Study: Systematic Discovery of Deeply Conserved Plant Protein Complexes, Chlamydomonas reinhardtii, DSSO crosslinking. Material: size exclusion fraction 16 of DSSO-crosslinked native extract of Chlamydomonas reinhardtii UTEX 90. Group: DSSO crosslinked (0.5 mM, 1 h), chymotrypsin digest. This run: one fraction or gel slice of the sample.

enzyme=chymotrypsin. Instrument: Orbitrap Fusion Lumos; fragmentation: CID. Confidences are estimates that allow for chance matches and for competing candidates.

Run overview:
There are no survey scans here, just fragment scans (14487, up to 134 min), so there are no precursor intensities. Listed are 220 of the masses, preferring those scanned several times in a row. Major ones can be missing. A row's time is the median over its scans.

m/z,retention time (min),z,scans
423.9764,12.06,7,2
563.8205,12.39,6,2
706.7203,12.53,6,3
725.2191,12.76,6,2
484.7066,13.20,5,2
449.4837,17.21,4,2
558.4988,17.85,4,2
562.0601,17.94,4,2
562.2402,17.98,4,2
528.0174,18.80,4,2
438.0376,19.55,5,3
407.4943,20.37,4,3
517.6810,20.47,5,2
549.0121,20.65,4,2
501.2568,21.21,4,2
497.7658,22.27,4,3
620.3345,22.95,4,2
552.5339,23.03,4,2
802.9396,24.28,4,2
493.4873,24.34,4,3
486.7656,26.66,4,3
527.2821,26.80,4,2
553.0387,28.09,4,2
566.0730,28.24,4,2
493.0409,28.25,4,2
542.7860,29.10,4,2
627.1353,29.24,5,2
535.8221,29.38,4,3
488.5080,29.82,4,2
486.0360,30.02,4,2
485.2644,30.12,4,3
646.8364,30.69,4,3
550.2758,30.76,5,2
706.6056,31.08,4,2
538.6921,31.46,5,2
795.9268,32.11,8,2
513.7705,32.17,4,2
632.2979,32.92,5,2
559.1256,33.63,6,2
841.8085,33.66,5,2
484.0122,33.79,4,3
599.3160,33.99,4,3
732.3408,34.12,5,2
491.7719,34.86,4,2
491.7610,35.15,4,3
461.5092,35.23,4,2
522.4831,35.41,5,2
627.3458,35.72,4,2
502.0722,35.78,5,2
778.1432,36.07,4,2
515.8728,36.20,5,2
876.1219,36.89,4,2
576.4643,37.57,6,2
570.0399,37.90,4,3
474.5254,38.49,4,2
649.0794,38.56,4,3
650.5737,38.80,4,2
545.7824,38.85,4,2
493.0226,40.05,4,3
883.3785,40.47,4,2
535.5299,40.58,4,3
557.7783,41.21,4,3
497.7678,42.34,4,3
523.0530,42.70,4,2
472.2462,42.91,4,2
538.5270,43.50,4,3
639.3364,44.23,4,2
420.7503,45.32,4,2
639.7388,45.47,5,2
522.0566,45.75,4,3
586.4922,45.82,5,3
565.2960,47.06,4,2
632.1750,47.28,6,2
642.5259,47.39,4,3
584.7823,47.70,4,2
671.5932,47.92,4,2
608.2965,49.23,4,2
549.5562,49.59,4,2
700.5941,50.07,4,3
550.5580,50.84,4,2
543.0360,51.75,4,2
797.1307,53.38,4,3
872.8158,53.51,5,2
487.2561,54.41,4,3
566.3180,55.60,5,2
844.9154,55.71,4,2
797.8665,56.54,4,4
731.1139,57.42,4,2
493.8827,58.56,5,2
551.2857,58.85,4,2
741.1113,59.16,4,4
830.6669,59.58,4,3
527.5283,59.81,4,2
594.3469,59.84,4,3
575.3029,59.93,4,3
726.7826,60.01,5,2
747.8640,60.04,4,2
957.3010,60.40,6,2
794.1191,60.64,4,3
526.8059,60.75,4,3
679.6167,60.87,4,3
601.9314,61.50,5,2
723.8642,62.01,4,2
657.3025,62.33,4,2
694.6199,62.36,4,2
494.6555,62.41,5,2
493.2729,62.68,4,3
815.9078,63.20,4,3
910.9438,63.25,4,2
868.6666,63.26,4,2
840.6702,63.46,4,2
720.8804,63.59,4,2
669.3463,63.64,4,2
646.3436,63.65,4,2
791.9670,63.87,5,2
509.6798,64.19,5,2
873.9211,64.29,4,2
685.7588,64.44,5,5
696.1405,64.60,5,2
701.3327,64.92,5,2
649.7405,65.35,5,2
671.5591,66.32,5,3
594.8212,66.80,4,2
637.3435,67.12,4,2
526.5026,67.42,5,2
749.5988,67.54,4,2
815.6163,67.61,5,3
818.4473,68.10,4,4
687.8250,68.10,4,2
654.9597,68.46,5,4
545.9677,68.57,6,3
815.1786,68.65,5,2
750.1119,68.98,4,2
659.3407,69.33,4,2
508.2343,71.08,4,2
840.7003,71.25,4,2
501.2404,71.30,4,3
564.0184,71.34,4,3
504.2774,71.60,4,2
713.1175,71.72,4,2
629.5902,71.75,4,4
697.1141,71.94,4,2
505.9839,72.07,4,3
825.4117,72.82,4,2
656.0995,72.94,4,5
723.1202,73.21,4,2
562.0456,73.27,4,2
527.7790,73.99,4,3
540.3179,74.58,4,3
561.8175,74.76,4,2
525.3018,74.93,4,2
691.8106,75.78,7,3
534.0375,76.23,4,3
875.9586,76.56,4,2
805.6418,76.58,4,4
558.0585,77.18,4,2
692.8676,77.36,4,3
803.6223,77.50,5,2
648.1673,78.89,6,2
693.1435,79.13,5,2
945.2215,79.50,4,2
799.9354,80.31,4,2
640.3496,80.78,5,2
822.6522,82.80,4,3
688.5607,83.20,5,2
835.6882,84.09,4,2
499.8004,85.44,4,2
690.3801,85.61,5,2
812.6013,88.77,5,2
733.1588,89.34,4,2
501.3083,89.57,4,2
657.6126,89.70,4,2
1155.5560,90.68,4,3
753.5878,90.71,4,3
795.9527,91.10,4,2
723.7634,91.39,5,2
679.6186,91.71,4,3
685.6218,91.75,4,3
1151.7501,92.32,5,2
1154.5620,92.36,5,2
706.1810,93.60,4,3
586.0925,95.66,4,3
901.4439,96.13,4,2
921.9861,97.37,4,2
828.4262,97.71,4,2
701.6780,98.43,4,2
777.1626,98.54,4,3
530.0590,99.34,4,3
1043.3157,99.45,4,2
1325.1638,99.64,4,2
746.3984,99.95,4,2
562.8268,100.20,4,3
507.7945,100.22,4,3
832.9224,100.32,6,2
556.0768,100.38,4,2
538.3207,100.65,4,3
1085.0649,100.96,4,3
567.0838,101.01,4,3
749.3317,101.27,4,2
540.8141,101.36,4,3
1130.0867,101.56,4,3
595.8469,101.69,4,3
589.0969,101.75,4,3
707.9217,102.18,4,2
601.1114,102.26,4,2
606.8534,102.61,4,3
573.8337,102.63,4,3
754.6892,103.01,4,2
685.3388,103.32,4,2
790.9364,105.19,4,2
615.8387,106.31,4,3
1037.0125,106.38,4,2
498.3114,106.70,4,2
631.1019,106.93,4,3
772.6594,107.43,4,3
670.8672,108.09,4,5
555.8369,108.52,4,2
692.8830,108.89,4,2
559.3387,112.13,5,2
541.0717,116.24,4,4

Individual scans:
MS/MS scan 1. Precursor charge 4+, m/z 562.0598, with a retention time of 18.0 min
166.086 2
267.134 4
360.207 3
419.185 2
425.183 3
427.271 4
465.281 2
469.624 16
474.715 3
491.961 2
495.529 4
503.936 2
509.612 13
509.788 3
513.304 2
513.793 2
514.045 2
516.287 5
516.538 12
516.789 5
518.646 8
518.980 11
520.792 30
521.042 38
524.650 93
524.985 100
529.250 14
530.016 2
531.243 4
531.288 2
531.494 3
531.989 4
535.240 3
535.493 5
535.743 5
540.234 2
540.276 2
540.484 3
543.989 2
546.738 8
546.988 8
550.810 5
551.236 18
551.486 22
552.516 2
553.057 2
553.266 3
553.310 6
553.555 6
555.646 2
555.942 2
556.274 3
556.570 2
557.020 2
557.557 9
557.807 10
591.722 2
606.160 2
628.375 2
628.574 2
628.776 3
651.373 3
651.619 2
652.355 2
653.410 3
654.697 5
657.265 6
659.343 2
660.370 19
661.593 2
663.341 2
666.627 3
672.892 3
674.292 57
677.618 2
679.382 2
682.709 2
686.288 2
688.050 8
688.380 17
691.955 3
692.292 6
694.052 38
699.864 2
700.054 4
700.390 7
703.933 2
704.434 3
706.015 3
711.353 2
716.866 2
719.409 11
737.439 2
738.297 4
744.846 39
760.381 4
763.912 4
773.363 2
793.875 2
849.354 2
Candidate: C[Carbamidomethyl]GNKVDVKNRQVKPKQVTF
Match probability: 90%
Also possible: -
Source protein: GTP-binding nuclear protein (CHLRE_03g191050v5, A8IRX5)
Labelled peaks: y1 = 166.086; y2 = 267.134; y6^2+ = 360.207; y8-17^2+ = 465.281; b13^3+ = 509.612; y13^3+ = 524.650; y13^3+ isotope = 524.985; p-18^4+ = 557.557; p-17^4+ = 557.807; b6-17 = 657.265; b17^3+ = 660.370; y11^2+ = 672.892; b6 = 674.292; b18^3+ = 694.052; b12^2+ = 699.864; y6 = 719.409; b13^2+ = 763.912; b7 = 773.363

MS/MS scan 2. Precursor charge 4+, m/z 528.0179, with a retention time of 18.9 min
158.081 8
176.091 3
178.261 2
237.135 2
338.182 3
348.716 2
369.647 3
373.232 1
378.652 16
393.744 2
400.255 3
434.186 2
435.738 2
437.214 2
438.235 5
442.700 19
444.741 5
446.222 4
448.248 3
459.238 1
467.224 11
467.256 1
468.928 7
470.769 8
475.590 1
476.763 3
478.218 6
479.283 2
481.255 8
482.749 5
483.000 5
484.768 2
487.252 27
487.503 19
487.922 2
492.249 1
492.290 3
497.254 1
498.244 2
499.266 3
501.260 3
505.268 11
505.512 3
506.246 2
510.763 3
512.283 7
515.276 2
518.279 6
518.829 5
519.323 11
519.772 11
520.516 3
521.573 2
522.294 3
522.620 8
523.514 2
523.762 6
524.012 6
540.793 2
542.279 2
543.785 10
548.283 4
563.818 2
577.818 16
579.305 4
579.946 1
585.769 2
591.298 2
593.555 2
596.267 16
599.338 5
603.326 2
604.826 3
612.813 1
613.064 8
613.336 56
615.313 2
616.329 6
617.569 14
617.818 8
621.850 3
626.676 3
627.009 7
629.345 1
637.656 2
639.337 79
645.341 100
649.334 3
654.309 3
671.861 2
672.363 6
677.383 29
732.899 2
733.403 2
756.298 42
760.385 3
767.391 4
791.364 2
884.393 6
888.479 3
Candidate: SKRRVSPEDVAKC[Carbamidomethyl]EERY
Match probability: 99%
Also possible: -
Source protein: S1 motif domain-containing protein (CHLRE_12g490000v5, A0A2K3D261)
Labelled peaks: y2 = 338.182; b6-18^2+ = 348.716; y5-18^2+ = 369.647; y5^2+ = 378.652; y6-17^2+ = 434.186; y6^2+ = 442.700; VAKC[Carbamidomethyl] internal = 459.238; y3 = 467.224; b8^2+ = 470.769; y7^2+ = 478.218; b13^3+ = 505.268; b9-17^2+ = 519.772; p-18^4+ = 523.514; p-17^4+ = 523.762; p-17^4+ isotope = 524.012; b14^3+ = 548.283; b10^2+ = 577.818; y14^3+ = 579.946; b15^3+ = 591.298; y4 = 596.267; b11-17^2+ = 604.826; b11^2+ = 613.336; b12^2+ = 677.383; y5 = 756.298; y13^2+ = 791.364; y6 = 884.393

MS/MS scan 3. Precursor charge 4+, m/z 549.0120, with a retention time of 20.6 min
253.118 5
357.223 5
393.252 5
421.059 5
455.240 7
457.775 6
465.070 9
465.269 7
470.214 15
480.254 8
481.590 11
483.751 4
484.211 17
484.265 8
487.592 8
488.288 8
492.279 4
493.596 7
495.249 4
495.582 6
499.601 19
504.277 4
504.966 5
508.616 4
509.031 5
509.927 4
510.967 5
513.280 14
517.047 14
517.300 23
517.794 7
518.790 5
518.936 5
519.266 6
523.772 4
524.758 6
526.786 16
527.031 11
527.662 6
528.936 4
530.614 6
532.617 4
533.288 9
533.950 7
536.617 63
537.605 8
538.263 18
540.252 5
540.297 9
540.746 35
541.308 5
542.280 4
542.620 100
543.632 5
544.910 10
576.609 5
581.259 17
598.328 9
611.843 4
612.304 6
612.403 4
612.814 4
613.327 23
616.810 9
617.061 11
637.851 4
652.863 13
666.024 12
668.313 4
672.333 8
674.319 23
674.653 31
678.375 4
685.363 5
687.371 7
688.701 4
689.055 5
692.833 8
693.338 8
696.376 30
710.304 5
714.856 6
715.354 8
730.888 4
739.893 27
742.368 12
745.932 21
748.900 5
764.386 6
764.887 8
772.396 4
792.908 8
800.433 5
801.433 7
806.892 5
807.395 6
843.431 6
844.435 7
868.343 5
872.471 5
Candidate: TADAAAAC[Carbamidomethyl]KRPAAEVEDAKTM[Oxidation]
Match probability: 50%
Also possible: -
Source protein: Fe-assimilating protein 1 (h43, Q9LD42), if the peptide is right
Labelled peaks: b15^3+ = 495.249; b15^3+ isotope = 495.582; b16^3+ = 538.263; y10^2+ = 540.746; b17^3+ = 576.609; y5 = 581.259; y17^3+ = 612.304; y19^3+ = 674.319; y19^3+ isotope = 674.653; b14^2+ = 692.833; b14^2+ isotope = 693.338; y6 = 710.304; b15^2+ = 742.368; b16^2+ = 806.892; b16^2+ isotope = 807.395

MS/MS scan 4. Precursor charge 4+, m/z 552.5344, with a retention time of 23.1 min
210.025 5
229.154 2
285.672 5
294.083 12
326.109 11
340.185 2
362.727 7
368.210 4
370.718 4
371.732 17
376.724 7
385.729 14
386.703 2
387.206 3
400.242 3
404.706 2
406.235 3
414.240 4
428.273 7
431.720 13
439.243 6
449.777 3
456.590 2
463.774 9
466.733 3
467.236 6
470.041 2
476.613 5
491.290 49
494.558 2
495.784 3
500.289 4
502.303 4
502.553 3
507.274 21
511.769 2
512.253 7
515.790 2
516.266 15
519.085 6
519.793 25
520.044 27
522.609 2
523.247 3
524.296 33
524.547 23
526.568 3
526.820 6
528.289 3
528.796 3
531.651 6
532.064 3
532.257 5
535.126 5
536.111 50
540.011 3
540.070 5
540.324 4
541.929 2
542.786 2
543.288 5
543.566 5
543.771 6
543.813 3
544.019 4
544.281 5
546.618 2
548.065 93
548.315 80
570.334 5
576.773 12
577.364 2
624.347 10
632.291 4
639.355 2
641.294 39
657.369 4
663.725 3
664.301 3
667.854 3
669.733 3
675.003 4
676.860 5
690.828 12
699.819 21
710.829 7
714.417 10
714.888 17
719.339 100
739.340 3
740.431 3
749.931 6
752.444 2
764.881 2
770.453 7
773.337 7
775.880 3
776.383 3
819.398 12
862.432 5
Candidate: GKRLDSIGVENTEENRRAY
Match probability: 90%
Also possible: -
Source protein: Fructose-bisphosphate aldolase 1, chloroplastic (ALDCHL, Q42690)
Labelled peaks: b5^2+ = 285.672; y5^2+ = 340.185; b7-18^2+ = 376.724; b7^2+ = 385.729; y6^2+ = 404.706; b8^2+ = 414.240; b9^2+ = 463.774; b5 = 570.334; y9^2+ = 576.773; y10-18^2+ = 632.291; b6-18 = 639.355; y10^2+ = 641.294; b6 = 657.369; y11^2+ = 690.828; y12-17^2+ = 710.829; y12^2+ = 719.339; b7-18 = 752.444; b14^2+ = 764.881; b7 = 770.453; y13^2+ = 775.880; y13^2+ isotope = 776.383; y14^2+ = 819.398

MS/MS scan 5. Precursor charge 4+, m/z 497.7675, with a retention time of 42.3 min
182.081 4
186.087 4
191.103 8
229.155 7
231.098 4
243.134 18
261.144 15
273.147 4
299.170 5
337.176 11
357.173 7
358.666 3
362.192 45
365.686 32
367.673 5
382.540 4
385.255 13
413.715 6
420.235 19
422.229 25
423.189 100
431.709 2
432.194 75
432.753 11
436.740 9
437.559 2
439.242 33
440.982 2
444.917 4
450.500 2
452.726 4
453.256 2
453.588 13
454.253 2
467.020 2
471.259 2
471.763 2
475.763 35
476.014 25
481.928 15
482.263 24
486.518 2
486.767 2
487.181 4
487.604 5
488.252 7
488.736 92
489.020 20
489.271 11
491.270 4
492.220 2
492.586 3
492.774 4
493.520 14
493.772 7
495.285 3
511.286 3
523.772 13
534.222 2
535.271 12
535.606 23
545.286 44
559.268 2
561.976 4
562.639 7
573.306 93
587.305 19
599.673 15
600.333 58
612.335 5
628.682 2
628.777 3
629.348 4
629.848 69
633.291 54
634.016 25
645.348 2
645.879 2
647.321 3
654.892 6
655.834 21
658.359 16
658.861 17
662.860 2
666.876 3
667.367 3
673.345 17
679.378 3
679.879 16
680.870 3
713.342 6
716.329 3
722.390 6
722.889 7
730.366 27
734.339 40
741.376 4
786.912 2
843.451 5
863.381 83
Candidate: FRVREGDSVVIGQC[Carbamidomethyl]RPL
Match probability: 90%
Also possible: -
Source protein: Small ribosomal subunit protein uS17 N-terminal domain-containing protein (CHLRE_12g514500v5, A8JHC3)
Labelled peaks: y2 = 229.155; y4^2+ = 273.147; IGQ internal = 299.170; y5^2+ = 337.176; y6-17^2+ = 357.173; y6^2+ = 365.686; b10^3+ = 382.540; y3 = 385.255; y7-17^2+ = 413.715; b11^3+ = 420.235; y7^2+ = 422.229; b12^3+ = 439.242; y8^2+ = 471.763; b13^3+ = 481.928; b13^3+ isotope = 482.263; b9^2+ = 523.772; b14^3+ = 535.271; b14^3+ isotope = 535.606; y4 = 545.286; b10^2+ = 573.306; b15^3+ = 587.305; b11^2+ = 629.848; b12^2+ = 658.359; b12^2+ isotope = 658.861; y5 = 673.345; y6-17 = 713.342; b13^2+ = 722.390; b13^2+ isotope = 722.889; y6 = 730.366; y7 = 843.451

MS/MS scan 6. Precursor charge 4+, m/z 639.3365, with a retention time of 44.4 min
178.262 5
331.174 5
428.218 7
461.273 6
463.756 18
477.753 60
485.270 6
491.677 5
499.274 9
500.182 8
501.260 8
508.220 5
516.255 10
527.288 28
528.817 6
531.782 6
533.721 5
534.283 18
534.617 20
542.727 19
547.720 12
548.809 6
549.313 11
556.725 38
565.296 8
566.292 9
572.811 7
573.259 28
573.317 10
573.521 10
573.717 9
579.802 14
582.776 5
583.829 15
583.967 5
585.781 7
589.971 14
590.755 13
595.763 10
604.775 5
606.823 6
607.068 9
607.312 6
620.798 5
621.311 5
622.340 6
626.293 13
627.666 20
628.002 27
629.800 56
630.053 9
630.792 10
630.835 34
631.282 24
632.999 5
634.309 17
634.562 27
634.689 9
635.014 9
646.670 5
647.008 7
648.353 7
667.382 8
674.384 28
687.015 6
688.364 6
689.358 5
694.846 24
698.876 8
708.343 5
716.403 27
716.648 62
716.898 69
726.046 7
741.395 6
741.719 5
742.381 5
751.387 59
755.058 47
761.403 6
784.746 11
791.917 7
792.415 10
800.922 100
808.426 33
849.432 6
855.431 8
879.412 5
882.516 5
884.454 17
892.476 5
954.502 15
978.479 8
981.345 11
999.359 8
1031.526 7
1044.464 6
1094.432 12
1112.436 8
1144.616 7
Candidate: DGKAIAANNVVLETPPNADKRM[Oxidation]TL
Match probability: 90%
Also possible: -
Source protein: Pherophorin domain-containing protein (CHLRE_24g755997v5, A0A2K3CN56)
Labelled peaks: b9^2+ = 428.218; b10^2+ = 477.753; b5 = 485.270; y13^3+ = 501.260; b11^2+ = 527.288; y14^3+ = 534.283; y14^3+ isotope = 534.617; y10^2+ = 579.802; b12^2+ = 583.829; y11-18^2+ = 621.311; b13^2+ = 648.353; y12^2+ = 694.846; b14^2+ = 698.876; b8 = 741.395; y13-18^2+ = 742.381; y13^2+ = 751.387; y6-18 = 761.403; y14-18^2+ = 791.917; y14-17^2+ = 792.415; y14^2+ = 800.922; b23^3+ = 808.426; b9 = 855.431; b10 = 954.502

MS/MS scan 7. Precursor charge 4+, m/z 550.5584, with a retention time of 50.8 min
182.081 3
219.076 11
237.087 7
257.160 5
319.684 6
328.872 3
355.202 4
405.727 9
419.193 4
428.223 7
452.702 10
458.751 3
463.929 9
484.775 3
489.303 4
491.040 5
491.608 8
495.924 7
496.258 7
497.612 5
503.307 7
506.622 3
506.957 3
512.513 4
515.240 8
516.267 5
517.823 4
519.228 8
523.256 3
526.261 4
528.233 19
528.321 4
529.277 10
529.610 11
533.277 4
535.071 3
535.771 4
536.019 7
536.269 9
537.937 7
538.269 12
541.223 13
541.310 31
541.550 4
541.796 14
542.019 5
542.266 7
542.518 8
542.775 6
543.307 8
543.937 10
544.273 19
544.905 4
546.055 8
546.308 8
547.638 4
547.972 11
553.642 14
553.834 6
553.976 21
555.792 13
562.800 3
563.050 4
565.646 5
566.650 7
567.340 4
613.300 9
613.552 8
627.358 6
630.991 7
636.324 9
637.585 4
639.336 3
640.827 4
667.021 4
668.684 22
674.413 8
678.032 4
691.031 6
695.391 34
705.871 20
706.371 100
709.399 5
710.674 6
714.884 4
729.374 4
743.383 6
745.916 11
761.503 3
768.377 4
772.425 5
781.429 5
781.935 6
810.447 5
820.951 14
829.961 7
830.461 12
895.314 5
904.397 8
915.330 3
Candidate: ERAALPATPEEERKKLLTF
Match probability: 90%
Also possible: -
Source protein: NADH:ubiquinone reductase (non-electrogenic) (CHLRE_19g750547v5, A0A2K3CNE3)
Labelled peaks: b6^2+ = 319.684; b7^2+ = 355.202; b8^2+ = 405.727; b4 = 428.223; y11^3+ = 463.929; y12^3+ = 497.612; y8^2+ = 517.823; b5 = 541.310; p-18^4+ = 546.055; p-17^4+ = 546.308; y14^3+ = 553.642; y14^3+ isotope = 553.976; y11^2+ = 695.391; b7 = 709.399; y12^2+ = 745.916; y13-18^2+ = 772.425; y13^2+ = 781.429; y13^2+ isotope = 781.935; b8 = 810.447; y14-18^2+ = 820.951; y14^2+ = 829.961; y14^2+ isotope = 830.461

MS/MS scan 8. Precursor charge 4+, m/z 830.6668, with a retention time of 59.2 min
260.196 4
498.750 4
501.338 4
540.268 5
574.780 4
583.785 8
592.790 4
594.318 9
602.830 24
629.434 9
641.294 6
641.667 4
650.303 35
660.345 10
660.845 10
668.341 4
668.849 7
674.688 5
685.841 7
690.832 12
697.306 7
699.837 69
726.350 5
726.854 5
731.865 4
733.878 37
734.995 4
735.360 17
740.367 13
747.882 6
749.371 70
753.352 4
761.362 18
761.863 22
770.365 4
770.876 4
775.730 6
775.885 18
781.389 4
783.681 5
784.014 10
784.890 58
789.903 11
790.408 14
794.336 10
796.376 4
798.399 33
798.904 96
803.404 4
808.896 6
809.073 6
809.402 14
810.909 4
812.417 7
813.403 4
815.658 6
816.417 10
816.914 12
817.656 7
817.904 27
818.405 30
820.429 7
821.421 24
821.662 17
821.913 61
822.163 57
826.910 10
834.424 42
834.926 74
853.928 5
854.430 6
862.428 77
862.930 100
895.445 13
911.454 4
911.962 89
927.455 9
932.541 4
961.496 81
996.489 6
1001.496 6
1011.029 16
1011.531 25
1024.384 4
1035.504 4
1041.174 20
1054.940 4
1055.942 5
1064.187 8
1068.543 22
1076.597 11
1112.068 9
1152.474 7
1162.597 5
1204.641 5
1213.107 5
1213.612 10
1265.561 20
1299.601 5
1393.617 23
Candidate: VVTAAHC[Carbamidomethyl]GVTTSDVVVAGEFDQGSSSEKIQKL
Match probability: 99%
Also possible: -
Source protein: Chymotrypsinogen A (P00766, Bos taurus), a common contaminant
Labelled peaks: y2 = 260.196; b10^2+ = 498.750; y4 = 501.338; b11-18^2+ = 540.268; b12-18^2+ = 583.785; b12^2+ = 592.790; y11-17^2+ = 594.318; y11^2+ = 602.830; y5 = 629.434; b13-18^2+ = 641.294; b13^2+ = 650.303; y12^2+ = 660.345; y12^2+ isotope = 660.845; b14-18^2+ = 690.832; b14^2+ = 699.837; y13^2+ = 733.878; b15-18^2+ = 740.367; b15^2+ = 749.371; b16-18^2+ = 789.903; b16-18^2+ isotope = 790.408; b8 = 796.376; y14^2+ = 798.399; b16^2+ = 798.904; y23^3+ = 809.073; y23^3+ isotope = 809.402; y15-18^2+ = 817.904; y15-18^2+ isotope = 818.405; y15^2+ = 826.910; b17^2+ = 834.424; b17^2+ isotope = 834.926; b18-18^2+ = 853.928; b18-18^2+ isotope = 854.430; y16^2+ = 862.428; b18^2+ = 862.930; b9 = 895.445; y17^2+ = 911.962; b19^2+ = 927.455; y8 = 932.541; y18^2+ = 961.496; b10 = 996.489; y19^2+ = 1011.029; y19^2+ isotope = 1011.531; y30^3+ = 1041.174; y20^2+ = 1068.543; y10 = 1076.597; y21^2+ = 1112.068; y11 = 1204.641; y23^2+ = 1213.107; y23^2+ isotope = 1213.612; b13 = 1299.601

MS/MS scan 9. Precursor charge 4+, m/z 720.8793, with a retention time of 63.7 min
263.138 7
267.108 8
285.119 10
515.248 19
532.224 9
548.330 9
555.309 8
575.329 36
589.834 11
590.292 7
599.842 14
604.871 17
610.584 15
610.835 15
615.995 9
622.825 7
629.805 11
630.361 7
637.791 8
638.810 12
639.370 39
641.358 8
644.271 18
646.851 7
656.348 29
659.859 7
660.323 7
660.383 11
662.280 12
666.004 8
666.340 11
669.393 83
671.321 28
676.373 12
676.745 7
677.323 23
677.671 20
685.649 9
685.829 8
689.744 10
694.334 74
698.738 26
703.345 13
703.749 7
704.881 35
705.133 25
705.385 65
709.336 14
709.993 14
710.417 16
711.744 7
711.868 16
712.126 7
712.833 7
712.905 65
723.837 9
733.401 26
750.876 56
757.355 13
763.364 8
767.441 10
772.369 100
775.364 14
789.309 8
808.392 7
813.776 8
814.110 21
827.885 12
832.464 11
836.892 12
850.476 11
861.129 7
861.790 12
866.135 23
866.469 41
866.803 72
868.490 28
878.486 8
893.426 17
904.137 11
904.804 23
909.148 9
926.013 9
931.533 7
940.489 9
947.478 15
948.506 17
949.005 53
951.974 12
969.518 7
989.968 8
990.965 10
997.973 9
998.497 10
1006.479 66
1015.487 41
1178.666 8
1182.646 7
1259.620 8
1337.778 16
Candidate: AVEKRITSPLLEPSSIEKIM[Oxidation]EIDEH
Match probability: 99%
Also possible: -
Source protein: Proteasome subunit alpha type (CHLRE_17g724350v5, A8J6K9)
Labelled peaks: y2-18 = 267.108; y2 = 285.119; y13^3+ = 515.248; b10^2+ = 548.330; b11^2+ = 604.871; b18^3+ = 660.383; y17^3+ = 666.004; y17^3+ isotope = 666.340; b12^2+ = 669.393; y11-18^2+ = 671.321; p-64^4+ = 704.881; p-64^4+ isotope = 705.133; p-64^4+ 2nd isotope = 705.385; y12^2+ = 723.837; y13-18^2+ = 763.364; y13^2+ = 772.369; y6 = 789.309; y14-18^2+ = 827.885; y14^2+ = 836.892; y22^3+ = 861.129; b23^3+ = 866.135; b23^3+ isotope = 866.469; b23^3+ 2nd isotope = 866.803; b8-17 = 868.490; y15^2+ = 893.426; y23^3+ = 904.137; b24^3+ = 909.148; b17^2+ = 926.013; y17^2+ = 998.497; b12 = 1337.778

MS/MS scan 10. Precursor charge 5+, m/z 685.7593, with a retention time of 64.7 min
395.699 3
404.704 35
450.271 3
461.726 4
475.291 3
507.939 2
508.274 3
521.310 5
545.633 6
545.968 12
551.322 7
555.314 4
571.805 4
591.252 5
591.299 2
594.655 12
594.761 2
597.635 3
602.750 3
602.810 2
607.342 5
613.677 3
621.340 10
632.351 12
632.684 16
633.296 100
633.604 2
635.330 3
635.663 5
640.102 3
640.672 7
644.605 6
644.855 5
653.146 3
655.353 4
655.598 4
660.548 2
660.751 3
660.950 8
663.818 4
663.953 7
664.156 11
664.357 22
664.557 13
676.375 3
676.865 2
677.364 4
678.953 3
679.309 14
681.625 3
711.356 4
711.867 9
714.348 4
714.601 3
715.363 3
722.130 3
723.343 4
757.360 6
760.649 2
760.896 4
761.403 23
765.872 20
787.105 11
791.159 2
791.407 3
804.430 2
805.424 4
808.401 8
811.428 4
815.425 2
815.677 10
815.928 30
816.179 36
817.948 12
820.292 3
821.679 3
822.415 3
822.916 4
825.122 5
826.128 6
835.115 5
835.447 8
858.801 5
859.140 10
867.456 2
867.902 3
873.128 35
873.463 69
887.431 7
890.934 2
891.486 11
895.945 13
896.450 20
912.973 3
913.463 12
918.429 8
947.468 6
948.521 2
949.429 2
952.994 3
Candidate: AGRVEQGVVKPGDEVIFLPTHTTANPC[Carbamidomethyl]TGKVF
Match probability: 90%
Also possible: -
Source protein: Elongation factor Tu, chloroplastic (CHLRE_12g498600v5, A0A2K3D3E1)
Labelled peaks: y7-18^2+ = 395.699; y7^2+ = 404.704; y4 = 450.271; y8^2+ = 461.726; b15^3+ = 507.939; b15^3+ isotope = 508.274; b16^3+ = 545.633; y5 = 551.322; b17^3+ = 594.655; y16^3+ = 597.635; b18^3+ = 632.351; b18^3+ isotope = 632.684; y17^3+ = 635.330; y17^3+ isotope = 635.663; y6 = 711.356; b14^2+ = 711.867; y14-17^2+ = 757.360; b15^2+ = 761.403; y14^2+ = 765.872; y7 = 808.401; b23^3+ = 811.428; b16^2+ = 817.948; y15^2+ = 822.415; y15^2+ isotope = 822.916; b24^3+ = 835.115; b24^3+ isotope = 835.447; b25^3+ = 873.128; b25^3+ isotope = 873.463; y16-17^2+ = 887.431; b17^2+ = 891.486; y16^2+ = 895.945; y16^2+ isotope = 896.450

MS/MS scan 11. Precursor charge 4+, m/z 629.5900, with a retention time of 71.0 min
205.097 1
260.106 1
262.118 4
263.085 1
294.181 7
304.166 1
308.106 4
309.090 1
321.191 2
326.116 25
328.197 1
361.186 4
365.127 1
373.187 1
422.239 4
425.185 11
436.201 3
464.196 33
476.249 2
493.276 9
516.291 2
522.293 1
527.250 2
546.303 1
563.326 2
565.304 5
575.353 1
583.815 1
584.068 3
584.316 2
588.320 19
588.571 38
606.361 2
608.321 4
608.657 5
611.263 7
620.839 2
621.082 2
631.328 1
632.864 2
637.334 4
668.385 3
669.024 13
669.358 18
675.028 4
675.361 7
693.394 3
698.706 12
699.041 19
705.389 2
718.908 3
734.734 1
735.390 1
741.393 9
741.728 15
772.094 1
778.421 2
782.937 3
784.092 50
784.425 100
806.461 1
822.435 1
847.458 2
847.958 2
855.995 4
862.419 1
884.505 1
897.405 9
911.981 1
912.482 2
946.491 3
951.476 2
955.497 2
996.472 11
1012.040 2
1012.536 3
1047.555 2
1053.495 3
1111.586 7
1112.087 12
Candidate: KAAAPDALIAKVDATQEESLAQKF
Match probability: 99%
Also possible: -
Source protein: Protein disulfide-isomerase (PDI, O48949)
Labelled peaks: y2 = 294.181; b7-18^2+ = 304.166; AQK internal = 328.197; y3 = 422.239; y4 = 493.276; b16^3+ = 522.293; b17^3+ = 565.304; b12^2+ = 575.353; y5 = 606.361; b18^3+ = 608.321; b18^3+ isotope = 608.657; b13^2+ = 632.864; b19^3+ = 637.334; b14^2+ = 668.385; b20^3+ = 675.028; b20^3+ isotope = 675.361; y6 = 693.394; b21^3+ = 698.706; b21^3+ isotope = 699.041; b15^2+ = 718.908; b22^3+ = 741.393; b22^3+ isotope = 741.728; b16^2+ = 782.937; b23^3+ = 784.092; b23^3+ isotope = 784.425; y7 = 822.435; b17^2+ = 847.458; b17^2+ isotope = 847.958; b18^2+ = 911.981; b18^2+ isotope = 912.482; b19-18^2+ = 946.491; y8 = 951.476; b19^2+ = 955.497; b20^2+ = 1012.040; b20^2+ isotope = 1012.536; b21^2+ = 1047.555; b22^2+ = 1111.586; b22^2+ isotope = 1112.087

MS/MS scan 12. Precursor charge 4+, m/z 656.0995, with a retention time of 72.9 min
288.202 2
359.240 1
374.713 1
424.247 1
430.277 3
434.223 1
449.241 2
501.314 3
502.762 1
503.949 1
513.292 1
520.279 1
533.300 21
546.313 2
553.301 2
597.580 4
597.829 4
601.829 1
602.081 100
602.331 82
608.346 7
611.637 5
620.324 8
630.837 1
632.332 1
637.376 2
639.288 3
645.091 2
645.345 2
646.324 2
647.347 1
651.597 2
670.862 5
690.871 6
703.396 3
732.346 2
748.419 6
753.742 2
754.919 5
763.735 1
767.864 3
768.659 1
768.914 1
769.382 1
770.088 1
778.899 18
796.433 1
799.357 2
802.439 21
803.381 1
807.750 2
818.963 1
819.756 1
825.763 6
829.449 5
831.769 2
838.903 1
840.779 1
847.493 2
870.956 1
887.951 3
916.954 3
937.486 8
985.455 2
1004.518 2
Candidate: TDPAERESVKKSIDAFVKSVTGEK
Match probability: 99%
Also possible: -
Source protein: Cyanobacterial aminoacyl-tRNA synthetase CAAD domain-containing protein (CHLRE_10g433950v5, A8IAW5)
Labelled peaks: y7^2+ = 374.713; y8^2+ = 424.247; y4 = 434.223; y15^3+ = 546.313; y22^4+ = 602.081; y22^4+ isotope = 602.331; y17^3+ = 608.346; y6 = 620.324; y23^4+ = 630.837; p-18^4+ = 651.597; y13^2+ = 690.871; y19^3+ = 703.396; y7 = 748.419; y14^2+ = 754.919; b21^3+ = 763.735; y21^3+ = 770.088; b14^2+ = 778.899; b7 = 799.357; y22^3+ = 802.439; y15^2+ = 818.963; b23^3+ = 825.763; y23^3+ = 840.779; y8 = 847.493; b16^2+ = 887.951; b17^2+ = 937.486; b9 = 985.455

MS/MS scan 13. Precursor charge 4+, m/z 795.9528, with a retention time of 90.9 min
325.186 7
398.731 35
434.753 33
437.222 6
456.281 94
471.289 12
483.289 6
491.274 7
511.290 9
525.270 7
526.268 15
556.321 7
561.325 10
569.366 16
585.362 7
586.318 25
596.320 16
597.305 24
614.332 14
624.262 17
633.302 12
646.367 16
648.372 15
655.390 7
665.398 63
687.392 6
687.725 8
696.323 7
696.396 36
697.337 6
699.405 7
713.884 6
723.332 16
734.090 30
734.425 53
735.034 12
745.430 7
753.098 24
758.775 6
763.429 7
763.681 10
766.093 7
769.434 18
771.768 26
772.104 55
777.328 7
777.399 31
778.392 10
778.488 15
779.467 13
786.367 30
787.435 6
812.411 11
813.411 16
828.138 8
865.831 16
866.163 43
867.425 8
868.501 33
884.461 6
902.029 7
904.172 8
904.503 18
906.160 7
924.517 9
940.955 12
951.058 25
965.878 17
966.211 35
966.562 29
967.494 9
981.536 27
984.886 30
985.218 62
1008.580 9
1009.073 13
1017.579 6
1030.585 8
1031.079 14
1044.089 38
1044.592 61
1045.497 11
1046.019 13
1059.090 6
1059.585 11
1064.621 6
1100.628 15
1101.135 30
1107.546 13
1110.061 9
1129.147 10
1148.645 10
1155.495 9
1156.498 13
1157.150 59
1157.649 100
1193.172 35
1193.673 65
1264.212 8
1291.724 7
Candidate: RTGQIVNVPVGPGTLGRVVDALGQPIDGKGPL
Match probability: 99%
Also possible: -
Source protein: ATP synthase subunit alpha (atpA, Q96550)
Labelled peaks: y8^2+ = 398.731; b8^2+ = 434.753; y5 = 471.289; y10^2+ = 491.274; PIDGK internal = 511.290; b5 = 556.321; b11^2+ = 561.325; y6 = 586.318; b6 = 655.390; y21^3+ = 687.392; y21^3+ isotope = 687.725; b21^3+ = 696.396; y7 = 699.405; b22^3+ = 734.090; b22^3+ isotope = 734.425; b15^2+ = 745.430; b23^3+ = 753.098; b7 = 769.434; y24^3+ = 771.768; y24^3+ isotope = 772.104; b25^3+ = 828.138; b26^3+ = 865.831; b26^3+ isotope = 866.163; b8 = 868.501; b27^3+ = 904.172; b27^3+ isotope = 904.503; y9 = 924.517; b19^2+ = 951.058; b29^3+ = 965.878; b29^3+ isotope = 966.211; y10 = 981.536; b30^3+ = 984.886; b30^3+ isotope = 985.218; b20^2+ = 1008.580; b20^2+ isotope = 1009.073; y21^2+ = 1030.585; y21^2+ isotope = 1031.079; b21^2+ = 1044.089; b21^2+ isotope = 1044.592; y22^2+ = 1059.090; y22^2+ isotope = 1059.585; b10 = 1064.621; b22^2+ = 1100.628; b22^2+ isotope = 1101.135; b23^2+ = 1129.147; y24^2+ = 1157.150; y24^2+ isotope = 1157.649; b24^2+ = 1193.172; b24^2+ isotope = 1193.673

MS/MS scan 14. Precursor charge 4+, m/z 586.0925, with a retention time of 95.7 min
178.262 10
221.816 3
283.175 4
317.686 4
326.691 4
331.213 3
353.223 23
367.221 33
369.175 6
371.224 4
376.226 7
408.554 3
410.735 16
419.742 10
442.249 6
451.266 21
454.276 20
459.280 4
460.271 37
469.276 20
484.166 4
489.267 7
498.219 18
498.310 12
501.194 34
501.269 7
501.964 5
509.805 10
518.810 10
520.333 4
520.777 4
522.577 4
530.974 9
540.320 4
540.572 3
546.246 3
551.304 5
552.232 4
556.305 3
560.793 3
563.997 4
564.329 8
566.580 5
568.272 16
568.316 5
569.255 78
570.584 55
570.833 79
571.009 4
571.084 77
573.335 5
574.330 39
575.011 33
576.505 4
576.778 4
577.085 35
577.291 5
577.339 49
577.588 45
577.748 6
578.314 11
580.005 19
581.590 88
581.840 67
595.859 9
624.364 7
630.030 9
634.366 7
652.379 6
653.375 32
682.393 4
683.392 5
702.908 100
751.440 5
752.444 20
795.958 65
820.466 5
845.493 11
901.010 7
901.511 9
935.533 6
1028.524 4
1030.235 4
Candidate: RVPTPTVSVVDLVVQVEKKTF
Match probability: 99%
Also possible: -
Source protein: Glyceraldehyde-3-phosphate dehydrogenase A, chloroplastic (GAPA, P50362)
Labelled peaks: b6-18^2+ = 317.686; b6^2+ = 326.691; b7-18^2+ = 367.221; b7^2+ = 376.226; b8-18^2+ = 410.735; b8^2+ = 419.742; b4 = 454.276; b9-18^2+ = 460.271; b9^2+ = 469.276; y13^3+ = 501.964; b10-18^2+ = 509.805; b10^2+ = 518.810; y14^3+ = 530.974; y15^3+ = 563.997; p-18^4+ = 581.590; p-17^4+ = 581.840; y10^2+ = 595.859; y17^3+ = 630.030; b6-18 = 634.366; b6 = 652.379; y11^2+ = 653.375; b13^2+ = 682.393; y12^2+ = 702.908; b7 = 751.440; y13^2+ = 752.444; b15^2+ = 795.958; b8-18 = 820.466; b16^2+ = 845.493; b17-18^2+ = 901.010; b17-17^2+ = 901.511; y17-18^2+ = 935.533

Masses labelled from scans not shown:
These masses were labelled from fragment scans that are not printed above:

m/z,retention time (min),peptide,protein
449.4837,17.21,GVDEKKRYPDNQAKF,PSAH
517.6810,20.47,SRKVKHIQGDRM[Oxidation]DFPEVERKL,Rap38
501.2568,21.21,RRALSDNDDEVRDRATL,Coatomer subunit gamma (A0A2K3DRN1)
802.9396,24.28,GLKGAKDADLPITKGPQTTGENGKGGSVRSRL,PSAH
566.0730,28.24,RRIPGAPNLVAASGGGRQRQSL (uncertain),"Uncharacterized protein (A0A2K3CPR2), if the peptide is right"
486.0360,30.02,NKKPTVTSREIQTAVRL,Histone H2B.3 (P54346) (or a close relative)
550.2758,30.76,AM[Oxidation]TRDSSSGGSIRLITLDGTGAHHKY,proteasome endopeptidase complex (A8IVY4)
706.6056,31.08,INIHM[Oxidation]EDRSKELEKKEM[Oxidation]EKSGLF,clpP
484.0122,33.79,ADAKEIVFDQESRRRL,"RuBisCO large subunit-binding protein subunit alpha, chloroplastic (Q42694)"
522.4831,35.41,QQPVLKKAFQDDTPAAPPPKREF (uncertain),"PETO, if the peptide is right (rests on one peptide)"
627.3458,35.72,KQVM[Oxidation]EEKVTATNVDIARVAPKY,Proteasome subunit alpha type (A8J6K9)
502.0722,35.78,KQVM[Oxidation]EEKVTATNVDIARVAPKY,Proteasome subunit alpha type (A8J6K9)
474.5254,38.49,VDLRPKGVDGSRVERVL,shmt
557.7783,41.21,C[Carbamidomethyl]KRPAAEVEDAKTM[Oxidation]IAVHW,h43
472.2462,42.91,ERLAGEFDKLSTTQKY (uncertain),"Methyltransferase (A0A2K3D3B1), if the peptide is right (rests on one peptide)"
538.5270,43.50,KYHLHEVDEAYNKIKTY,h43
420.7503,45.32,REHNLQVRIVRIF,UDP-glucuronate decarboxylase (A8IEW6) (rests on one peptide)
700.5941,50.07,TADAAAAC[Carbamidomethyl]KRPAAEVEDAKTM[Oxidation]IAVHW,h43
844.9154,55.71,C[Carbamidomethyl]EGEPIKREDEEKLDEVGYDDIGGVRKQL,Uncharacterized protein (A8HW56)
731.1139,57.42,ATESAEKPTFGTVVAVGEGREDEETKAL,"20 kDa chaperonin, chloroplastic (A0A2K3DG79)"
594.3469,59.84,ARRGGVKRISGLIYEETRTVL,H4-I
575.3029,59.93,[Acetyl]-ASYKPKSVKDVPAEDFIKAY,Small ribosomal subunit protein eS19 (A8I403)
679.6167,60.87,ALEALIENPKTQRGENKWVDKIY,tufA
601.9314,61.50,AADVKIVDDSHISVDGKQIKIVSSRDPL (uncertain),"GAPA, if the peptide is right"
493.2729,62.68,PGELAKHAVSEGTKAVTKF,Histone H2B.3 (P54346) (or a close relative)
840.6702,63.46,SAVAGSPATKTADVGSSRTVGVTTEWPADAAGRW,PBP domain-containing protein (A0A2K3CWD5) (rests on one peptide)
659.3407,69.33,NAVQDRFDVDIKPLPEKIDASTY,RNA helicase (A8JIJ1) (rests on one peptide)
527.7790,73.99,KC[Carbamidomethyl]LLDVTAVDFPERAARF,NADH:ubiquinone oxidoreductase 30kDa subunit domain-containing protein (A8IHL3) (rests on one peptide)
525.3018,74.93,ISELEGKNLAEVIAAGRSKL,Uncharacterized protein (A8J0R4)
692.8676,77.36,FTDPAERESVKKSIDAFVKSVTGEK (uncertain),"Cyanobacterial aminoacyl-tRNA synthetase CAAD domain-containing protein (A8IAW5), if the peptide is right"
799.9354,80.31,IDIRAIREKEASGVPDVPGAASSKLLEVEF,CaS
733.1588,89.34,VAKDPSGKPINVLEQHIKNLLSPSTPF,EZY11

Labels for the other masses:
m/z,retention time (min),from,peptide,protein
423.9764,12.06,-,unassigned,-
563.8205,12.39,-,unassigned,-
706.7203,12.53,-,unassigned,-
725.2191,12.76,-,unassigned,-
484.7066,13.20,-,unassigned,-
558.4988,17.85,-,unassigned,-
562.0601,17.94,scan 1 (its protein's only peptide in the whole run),C[Carbamidomethyl]GNKVDVKNRQVKPKQVTF,GTP-binding nuclear protein (A8IRX5) (rests on one peptide)
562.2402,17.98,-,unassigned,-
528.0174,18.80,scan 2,SKRRVSPEDVAKC[Carbamidomethyl]EERY,S1 motif domain-containing protein (A0A2K3D261)
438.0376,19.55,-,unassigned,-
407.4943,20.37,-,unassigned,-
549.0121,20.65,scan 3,TADAAAAC[Carbamidomethyl]KRPAAEVEDAKTM[Oxidation] (only a guess),"h43, if the peptide is right"
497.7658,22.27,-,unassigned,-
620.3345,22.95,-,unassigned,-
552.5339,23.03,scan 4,GKRLDSIGVENTEENRRAY,ALDCHL
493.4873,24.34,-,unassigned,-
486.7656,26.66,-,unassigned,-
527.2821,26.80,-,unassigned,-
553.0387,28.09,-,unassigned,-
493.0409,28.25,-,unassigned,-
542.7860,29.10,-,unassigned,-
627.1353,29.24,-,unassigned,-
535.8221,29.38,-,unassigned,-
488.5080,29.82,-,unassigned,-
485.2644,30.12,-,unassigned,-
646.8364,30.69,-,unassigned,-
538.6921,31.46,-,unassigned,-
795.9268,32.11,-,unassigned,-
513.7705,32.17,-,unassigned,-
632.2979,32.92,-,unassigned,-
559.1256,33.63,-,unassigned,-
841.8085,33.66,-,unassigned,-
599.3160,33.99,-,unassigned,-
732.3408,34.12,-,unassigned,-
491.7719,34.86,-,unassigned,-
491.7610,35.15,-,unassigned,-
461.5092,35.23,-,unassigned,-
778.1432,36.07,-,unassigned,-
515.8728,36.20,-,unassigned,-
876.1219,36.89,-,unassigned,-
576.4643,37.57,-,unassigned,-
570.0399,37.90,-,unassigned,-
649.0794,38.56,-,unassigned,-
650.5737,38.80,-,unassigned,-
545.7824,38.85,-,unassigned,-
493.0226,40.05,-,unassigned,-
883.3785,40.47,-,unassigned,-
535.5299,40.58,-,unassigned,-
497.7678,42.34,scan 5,FRVREGDSVVIGQC[Carbamidomethyl]RPL,Small ribosomal subunit protein uS17 N-terminal domain-containing protein (A8JHC3)
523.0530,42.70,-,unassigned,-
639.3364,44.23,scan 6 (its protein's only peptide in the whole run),DGKAIAANNVVLETPPNADKRM[Oxidation]TL,Pherophorin domain-containing protein (A0A2K3CN56) (rests on one peptide)
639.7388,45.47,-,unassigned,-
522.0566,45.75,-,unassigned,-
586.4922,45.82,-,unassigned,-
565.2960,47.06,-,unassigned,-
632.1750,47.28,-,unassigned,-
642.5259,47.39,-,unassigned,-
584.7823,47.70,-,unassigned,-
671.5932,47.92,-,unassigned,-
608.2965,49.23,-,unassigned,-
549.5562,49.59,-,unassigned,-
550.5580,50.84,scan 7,ERAALPATPEEERKKLLTF,NADH:ubiquinone reductase (non-electrogenic) (A0A2K3CNE3)
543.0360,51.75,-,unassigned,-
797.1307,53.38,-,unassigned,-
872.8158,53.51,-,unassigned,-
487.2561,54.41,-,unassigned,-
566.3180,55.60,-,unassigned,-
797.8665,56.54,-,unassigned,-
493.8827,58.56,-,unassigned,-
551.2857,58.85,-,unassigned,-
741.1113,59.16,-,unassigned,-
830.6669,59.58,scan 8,VVTAAHC[Carbamidomethyl]GVTTSDVVVAGEFDQGSSSEKIQKL,"Chymotrypsinogen A (P00766) of Bos taurus, a contaminant"
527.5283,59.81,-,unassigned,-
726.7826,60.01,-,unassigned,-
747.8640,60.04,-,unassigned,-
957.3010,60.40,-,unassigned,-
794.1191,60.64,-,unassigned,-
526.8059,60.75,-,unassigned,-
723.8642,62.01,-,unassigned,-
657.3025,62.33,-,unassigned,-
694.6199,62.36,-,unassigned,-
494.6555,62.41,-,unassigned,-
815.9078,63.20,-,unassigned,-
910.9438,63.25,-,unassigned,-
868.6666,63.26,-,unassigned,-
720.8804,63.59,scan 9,AVEKRITSPLLEPSSIEKIM[Oxidation]EIDEH,Proteasome subunit alpha type (A8J6K9)
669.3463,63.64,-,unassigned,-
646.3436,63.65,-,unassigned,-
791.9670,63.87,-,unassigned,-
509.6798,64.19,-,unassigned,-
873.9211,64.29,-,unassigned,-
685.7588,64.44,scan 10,AGRVEQGVVKPGDEVIFLPTHTTANPC[Carbamidomethyl]TGKVF,"Elongation factor Tu, chloroplastic (A0A2K3D3E1)"
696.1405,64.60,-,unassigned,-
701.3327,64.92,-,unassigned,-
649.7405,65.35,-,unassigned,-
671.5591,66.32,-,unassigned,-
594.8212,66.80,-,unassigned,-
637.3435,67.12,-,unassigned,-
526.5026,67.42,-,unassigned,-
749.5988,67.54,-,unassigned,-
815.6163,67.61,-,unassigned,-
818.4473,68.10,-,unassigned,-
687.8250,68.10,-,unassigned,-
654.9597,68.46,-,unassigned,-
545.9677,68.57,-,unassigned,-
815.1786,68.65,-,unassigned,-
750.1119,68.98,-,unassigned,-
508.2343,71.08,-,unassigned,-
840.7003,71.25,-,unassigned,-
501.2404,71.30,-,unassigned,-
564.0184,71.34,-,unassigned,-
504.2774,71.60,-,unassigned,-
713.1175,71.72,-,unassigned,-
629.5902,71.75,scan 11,KAAAPDALIAKVDATQEESLAQKF,PDI
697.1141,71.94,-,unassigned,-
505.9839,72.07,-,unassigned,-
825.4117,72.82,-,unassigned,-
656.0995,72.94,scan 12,TDPAERESVKKSIDAFVKSVTGEK,Cyanobacterial aminoacyl-tRNA synthetase CAAD domain-containing protein (A8IAW5)
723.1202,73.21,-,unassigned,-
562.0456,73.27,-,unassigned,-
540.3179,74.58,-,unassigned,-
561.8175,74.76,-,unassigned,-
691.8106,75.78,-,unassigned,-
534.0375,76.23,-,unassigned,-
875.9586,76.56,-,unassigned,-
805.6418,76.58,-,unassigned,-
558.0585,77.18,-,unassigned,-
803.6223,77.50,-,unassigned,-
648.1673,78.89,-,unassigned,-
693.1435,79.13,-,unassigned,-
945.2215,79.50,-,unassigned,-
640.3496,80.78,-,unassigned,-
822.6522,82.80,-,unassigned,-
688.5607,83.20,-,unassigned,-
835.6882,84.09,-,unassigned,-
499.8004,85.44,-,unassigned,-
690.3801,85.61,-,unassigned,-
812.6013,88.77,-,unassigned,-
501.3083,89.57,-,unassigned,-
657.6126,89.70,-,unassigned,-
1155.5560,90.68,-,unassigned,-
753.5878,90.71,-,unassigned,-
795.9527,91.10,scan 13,RTGQIVNVPVGPGTLGRVVDALGQPIDGKGPL,atpA
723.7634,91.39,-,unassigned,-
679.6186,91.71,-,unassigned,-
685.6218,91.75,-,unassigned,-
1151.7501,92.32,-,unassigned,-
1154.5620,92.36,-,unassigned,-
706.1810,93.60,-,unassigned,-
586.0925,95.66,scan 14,RVPTPTVSVVDLVVQVEKKTF,GAPA
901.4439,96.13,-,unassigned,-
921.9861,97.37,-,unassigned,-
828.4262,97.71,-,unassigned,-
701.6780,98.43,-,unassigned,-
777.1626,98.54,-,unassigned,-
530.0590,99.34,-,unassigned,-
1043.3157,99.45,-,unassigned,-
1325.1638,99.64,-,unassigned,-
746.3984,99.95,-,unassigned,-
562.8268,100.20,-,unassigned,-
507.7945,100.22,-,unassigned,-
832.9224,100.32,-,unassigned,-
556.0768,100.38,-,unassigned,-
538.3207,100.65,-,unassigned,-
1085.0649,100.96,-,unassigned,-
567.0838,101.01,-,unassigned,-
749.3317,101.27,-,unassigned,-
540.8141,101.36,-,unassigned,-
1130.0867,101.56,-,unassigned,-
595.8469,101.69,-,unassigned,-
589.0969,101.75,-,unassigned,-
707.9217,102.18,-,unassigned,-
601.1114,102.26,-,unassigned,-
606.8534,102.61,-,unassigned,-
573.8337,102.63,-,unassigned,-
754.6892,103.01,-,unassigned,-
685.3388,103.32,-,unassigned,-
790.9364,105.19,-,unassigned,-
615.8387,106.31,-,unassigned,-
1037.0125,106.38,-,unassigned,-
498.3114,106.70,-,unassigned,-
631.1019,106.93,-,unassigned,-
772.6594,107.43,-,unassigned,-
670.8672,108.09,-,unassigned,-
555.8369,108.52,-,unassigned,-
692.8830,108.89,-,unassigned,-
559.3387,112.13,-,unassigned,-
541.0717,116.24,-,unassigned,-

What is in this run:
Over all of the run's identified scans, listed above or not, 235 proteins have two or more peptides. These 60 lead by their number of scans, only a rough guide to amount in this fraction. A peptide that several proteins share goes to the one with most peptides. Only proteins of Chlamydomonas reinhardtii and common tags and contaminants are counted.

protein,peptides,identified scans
"Fe-assimilating protein 1 (h43, Q9LD42)",20,56
"Elongation factor Tu, chloroplastic (CHLRE_12g498600v5, A0A2K3D3E1)",17,33
"Protein disulfide-isomerase (PDI, O48949)",13,23
"Proteasome subunit alpha type-3 (CHLRE_14g619550v5, A8HP17)",12,19
"Ribulose bisphosphate carboxylase large chain (rbcL, P00877)",14,17
"Proteasome subunit alpha type (CHLRE_17g724350v5, A8J6K9)",6,16
Histone H2B.3 (P54346) (or a close relative),10,15
"3-oxoacyl-[acyl-carrier-protein] synthase (CHLRE_11g467723v5, A0A2K3D7U3)",9,14
"38 kDa ribosome-associated protein (Rap38, Q6Y682)",8,14
"Inosine-5'-monophosphate dehydrogenase (CHLRE_14g614300v5, A8JAP7)",8,13
"Uncharacterized protein (CHLRE_06g261450v5, A8HXE1)",6,13
"ATP synthase subunit alpha (atpA, Q96550)",10,12
"Glyceraldehyde-3-phosphate dehydrogenase A, chloroplastic (GAPA, P50362)",9,12
"Calcium sensing receptor (CaS, Q75T33)",7,12
"Uncharacterized protein (CHLRE_14g617900v5, A8HNX3)",8,11
"proteasome endopeptidase complex (CHLRE_12g531100v5, A8IVY4)",6,11
"Cyanobacterial aminoacyl-tRNA synthetase CAAD domain-containing protein (CHLRE_10g433950v5, A8IAW5)",5,11
"Histone H2A (H2A-II, P50567)",10,10
"Large ribosomal subunit protein bL28c (CHLRE_06g265800v5, A8HWS8)",6,10
"Proteasome subunit alpha type (CHLRE_10g418100v5, A8ID63)",5,10
"Cyanobacterial aminoacyl-tRNA synthetase CAAD domain-containing protein (CHLRE_05g233950v5, A0A2K3DRS1)",5,10
"Uncharacterized protein (CHLRE_06g269950v5, A8HW56)",8,9
"Lipoxygenase (CHLRE_12g512300v5, A0A2K3D2I6)",6,9
"Elongation factor 3 (CHLRE_04g222700v5, A8ISZ1)",6,9
"Uncharacterized protein (CHLRE_09g388200v5, A8IZK3)",6,9
"Proteasome subunit beta (CHLRE_14g610950v5, A8JAI8)",6,9
"Uncharacterized protein (CHLRE_06g272850v5, A8HVP7)",5,9
"Photosystem I reaction center subunit VI, chloroplastic (PSAH, P13352)",4,9
"Proteasome subunit alpha type (CHLRE_01g030850v5, A8HQI6)",7,8
"Coiled-coil domain-containing protein 39 (CCDC39, A8IQE0)",6,8
"Uncharacterized protein (CHLRE_11g478800v5, A0A2K3D8I4)",6,8
"UDP-arabinopyranose mutase (EZY11, A2PZC2)",6,8
"Proteasome subunit alpha type (CHLRE_08g373250v5, A8JEW4)",6,8
"Uncharacterized protein (CHLRE_02g081250v5, A0A2K3E0L8)",5,8
"Phosphoglycerate mutase (CHLRE_06g293150v5, A0A2K3DQE1)",5,8
"Uncharacterized protein (CHLRE_09g416350v5, A8J513)",5,8
"Large ribosomal subunit protein uL18 C-terminal eukaryotes domain-containing protein (CHLRE_14g621450v5, A8HP55)",5,8
"Proteasome subunit beta (CHLRE_10g424400v5, A8ICB3)",5,8
"Dihydrolipoamide acetyltransferase component of pyruvate dehydrogenase complex (CHLRE_03g158900v5, A0A2K3DW88)",4,8
"Histone H4 (H4-I, P50566)",3,8
"Chymotrypsinogen A (P00766, Bos taurus), a common contaminant",3,8
"ATP synthase subunit beta, mitochondrial (ATP2, P38482)",5,7
"Photosystem I reaction center subunit III, chloroplastic (PSAF, P12356)",5,7
"Uncharacterized protein (CHLRE_10g439900v5, A0A2K3DAF7)",5,7
"Flagellar-associated protein 172 (FAP172, A0A0A1GYE8)",5,7
"38 kDa RNA-binding protein (RB38, Q6EMK7)",5,7
"Ribosome-recycling factor, chloroplastic (CHLRE_03g156050v5, A0A2K3DW10)",5,7
"Uncharacterized protein (CHLRE_01g028850v5, A8HQC6)",5,7
"Proteasome subunit alpha type (CHLRE_17g705400v5, A8IRE2)",4,7
"Uncharacterized protein (CHLRE_01g040000v5, A8HMG7)",3,7
"Peroxiredoxin (thioredoxin peroxidase, Q9FE86)",2,7
"Phototropin (PHOT, Q8LPD9)",6,6
"Alpha-2-macroglobulin domain-containing protein (CHLRE_16g677205v5, A0A2K3CVV5)",6,6
"Uncharacterized protein (CHLRE_06g278255v5, A0A2K3DPC8)",6,6
"alcohol dehydrogenase (adhE, Q1RS84)",5,6
"NAD-dependent epimerase/dehydratase domain-containing protein (CHLRE_10g440050v5, A8IIK4)",5,6
"Pyruvate dehydrogenase E1 component subunit alpha (CHLRE_07g337650v5, A0A2K3DKC3)",5,6
"superoxide dismutase (MSD3, A8J3M8)",5,6
"Large ribosomal subunit protein eL31 (RPL31, P45841)",4,6
"Coatomer subunit alpha (CHLRE_13g565850v5, A0A2K3CZA0)",4,6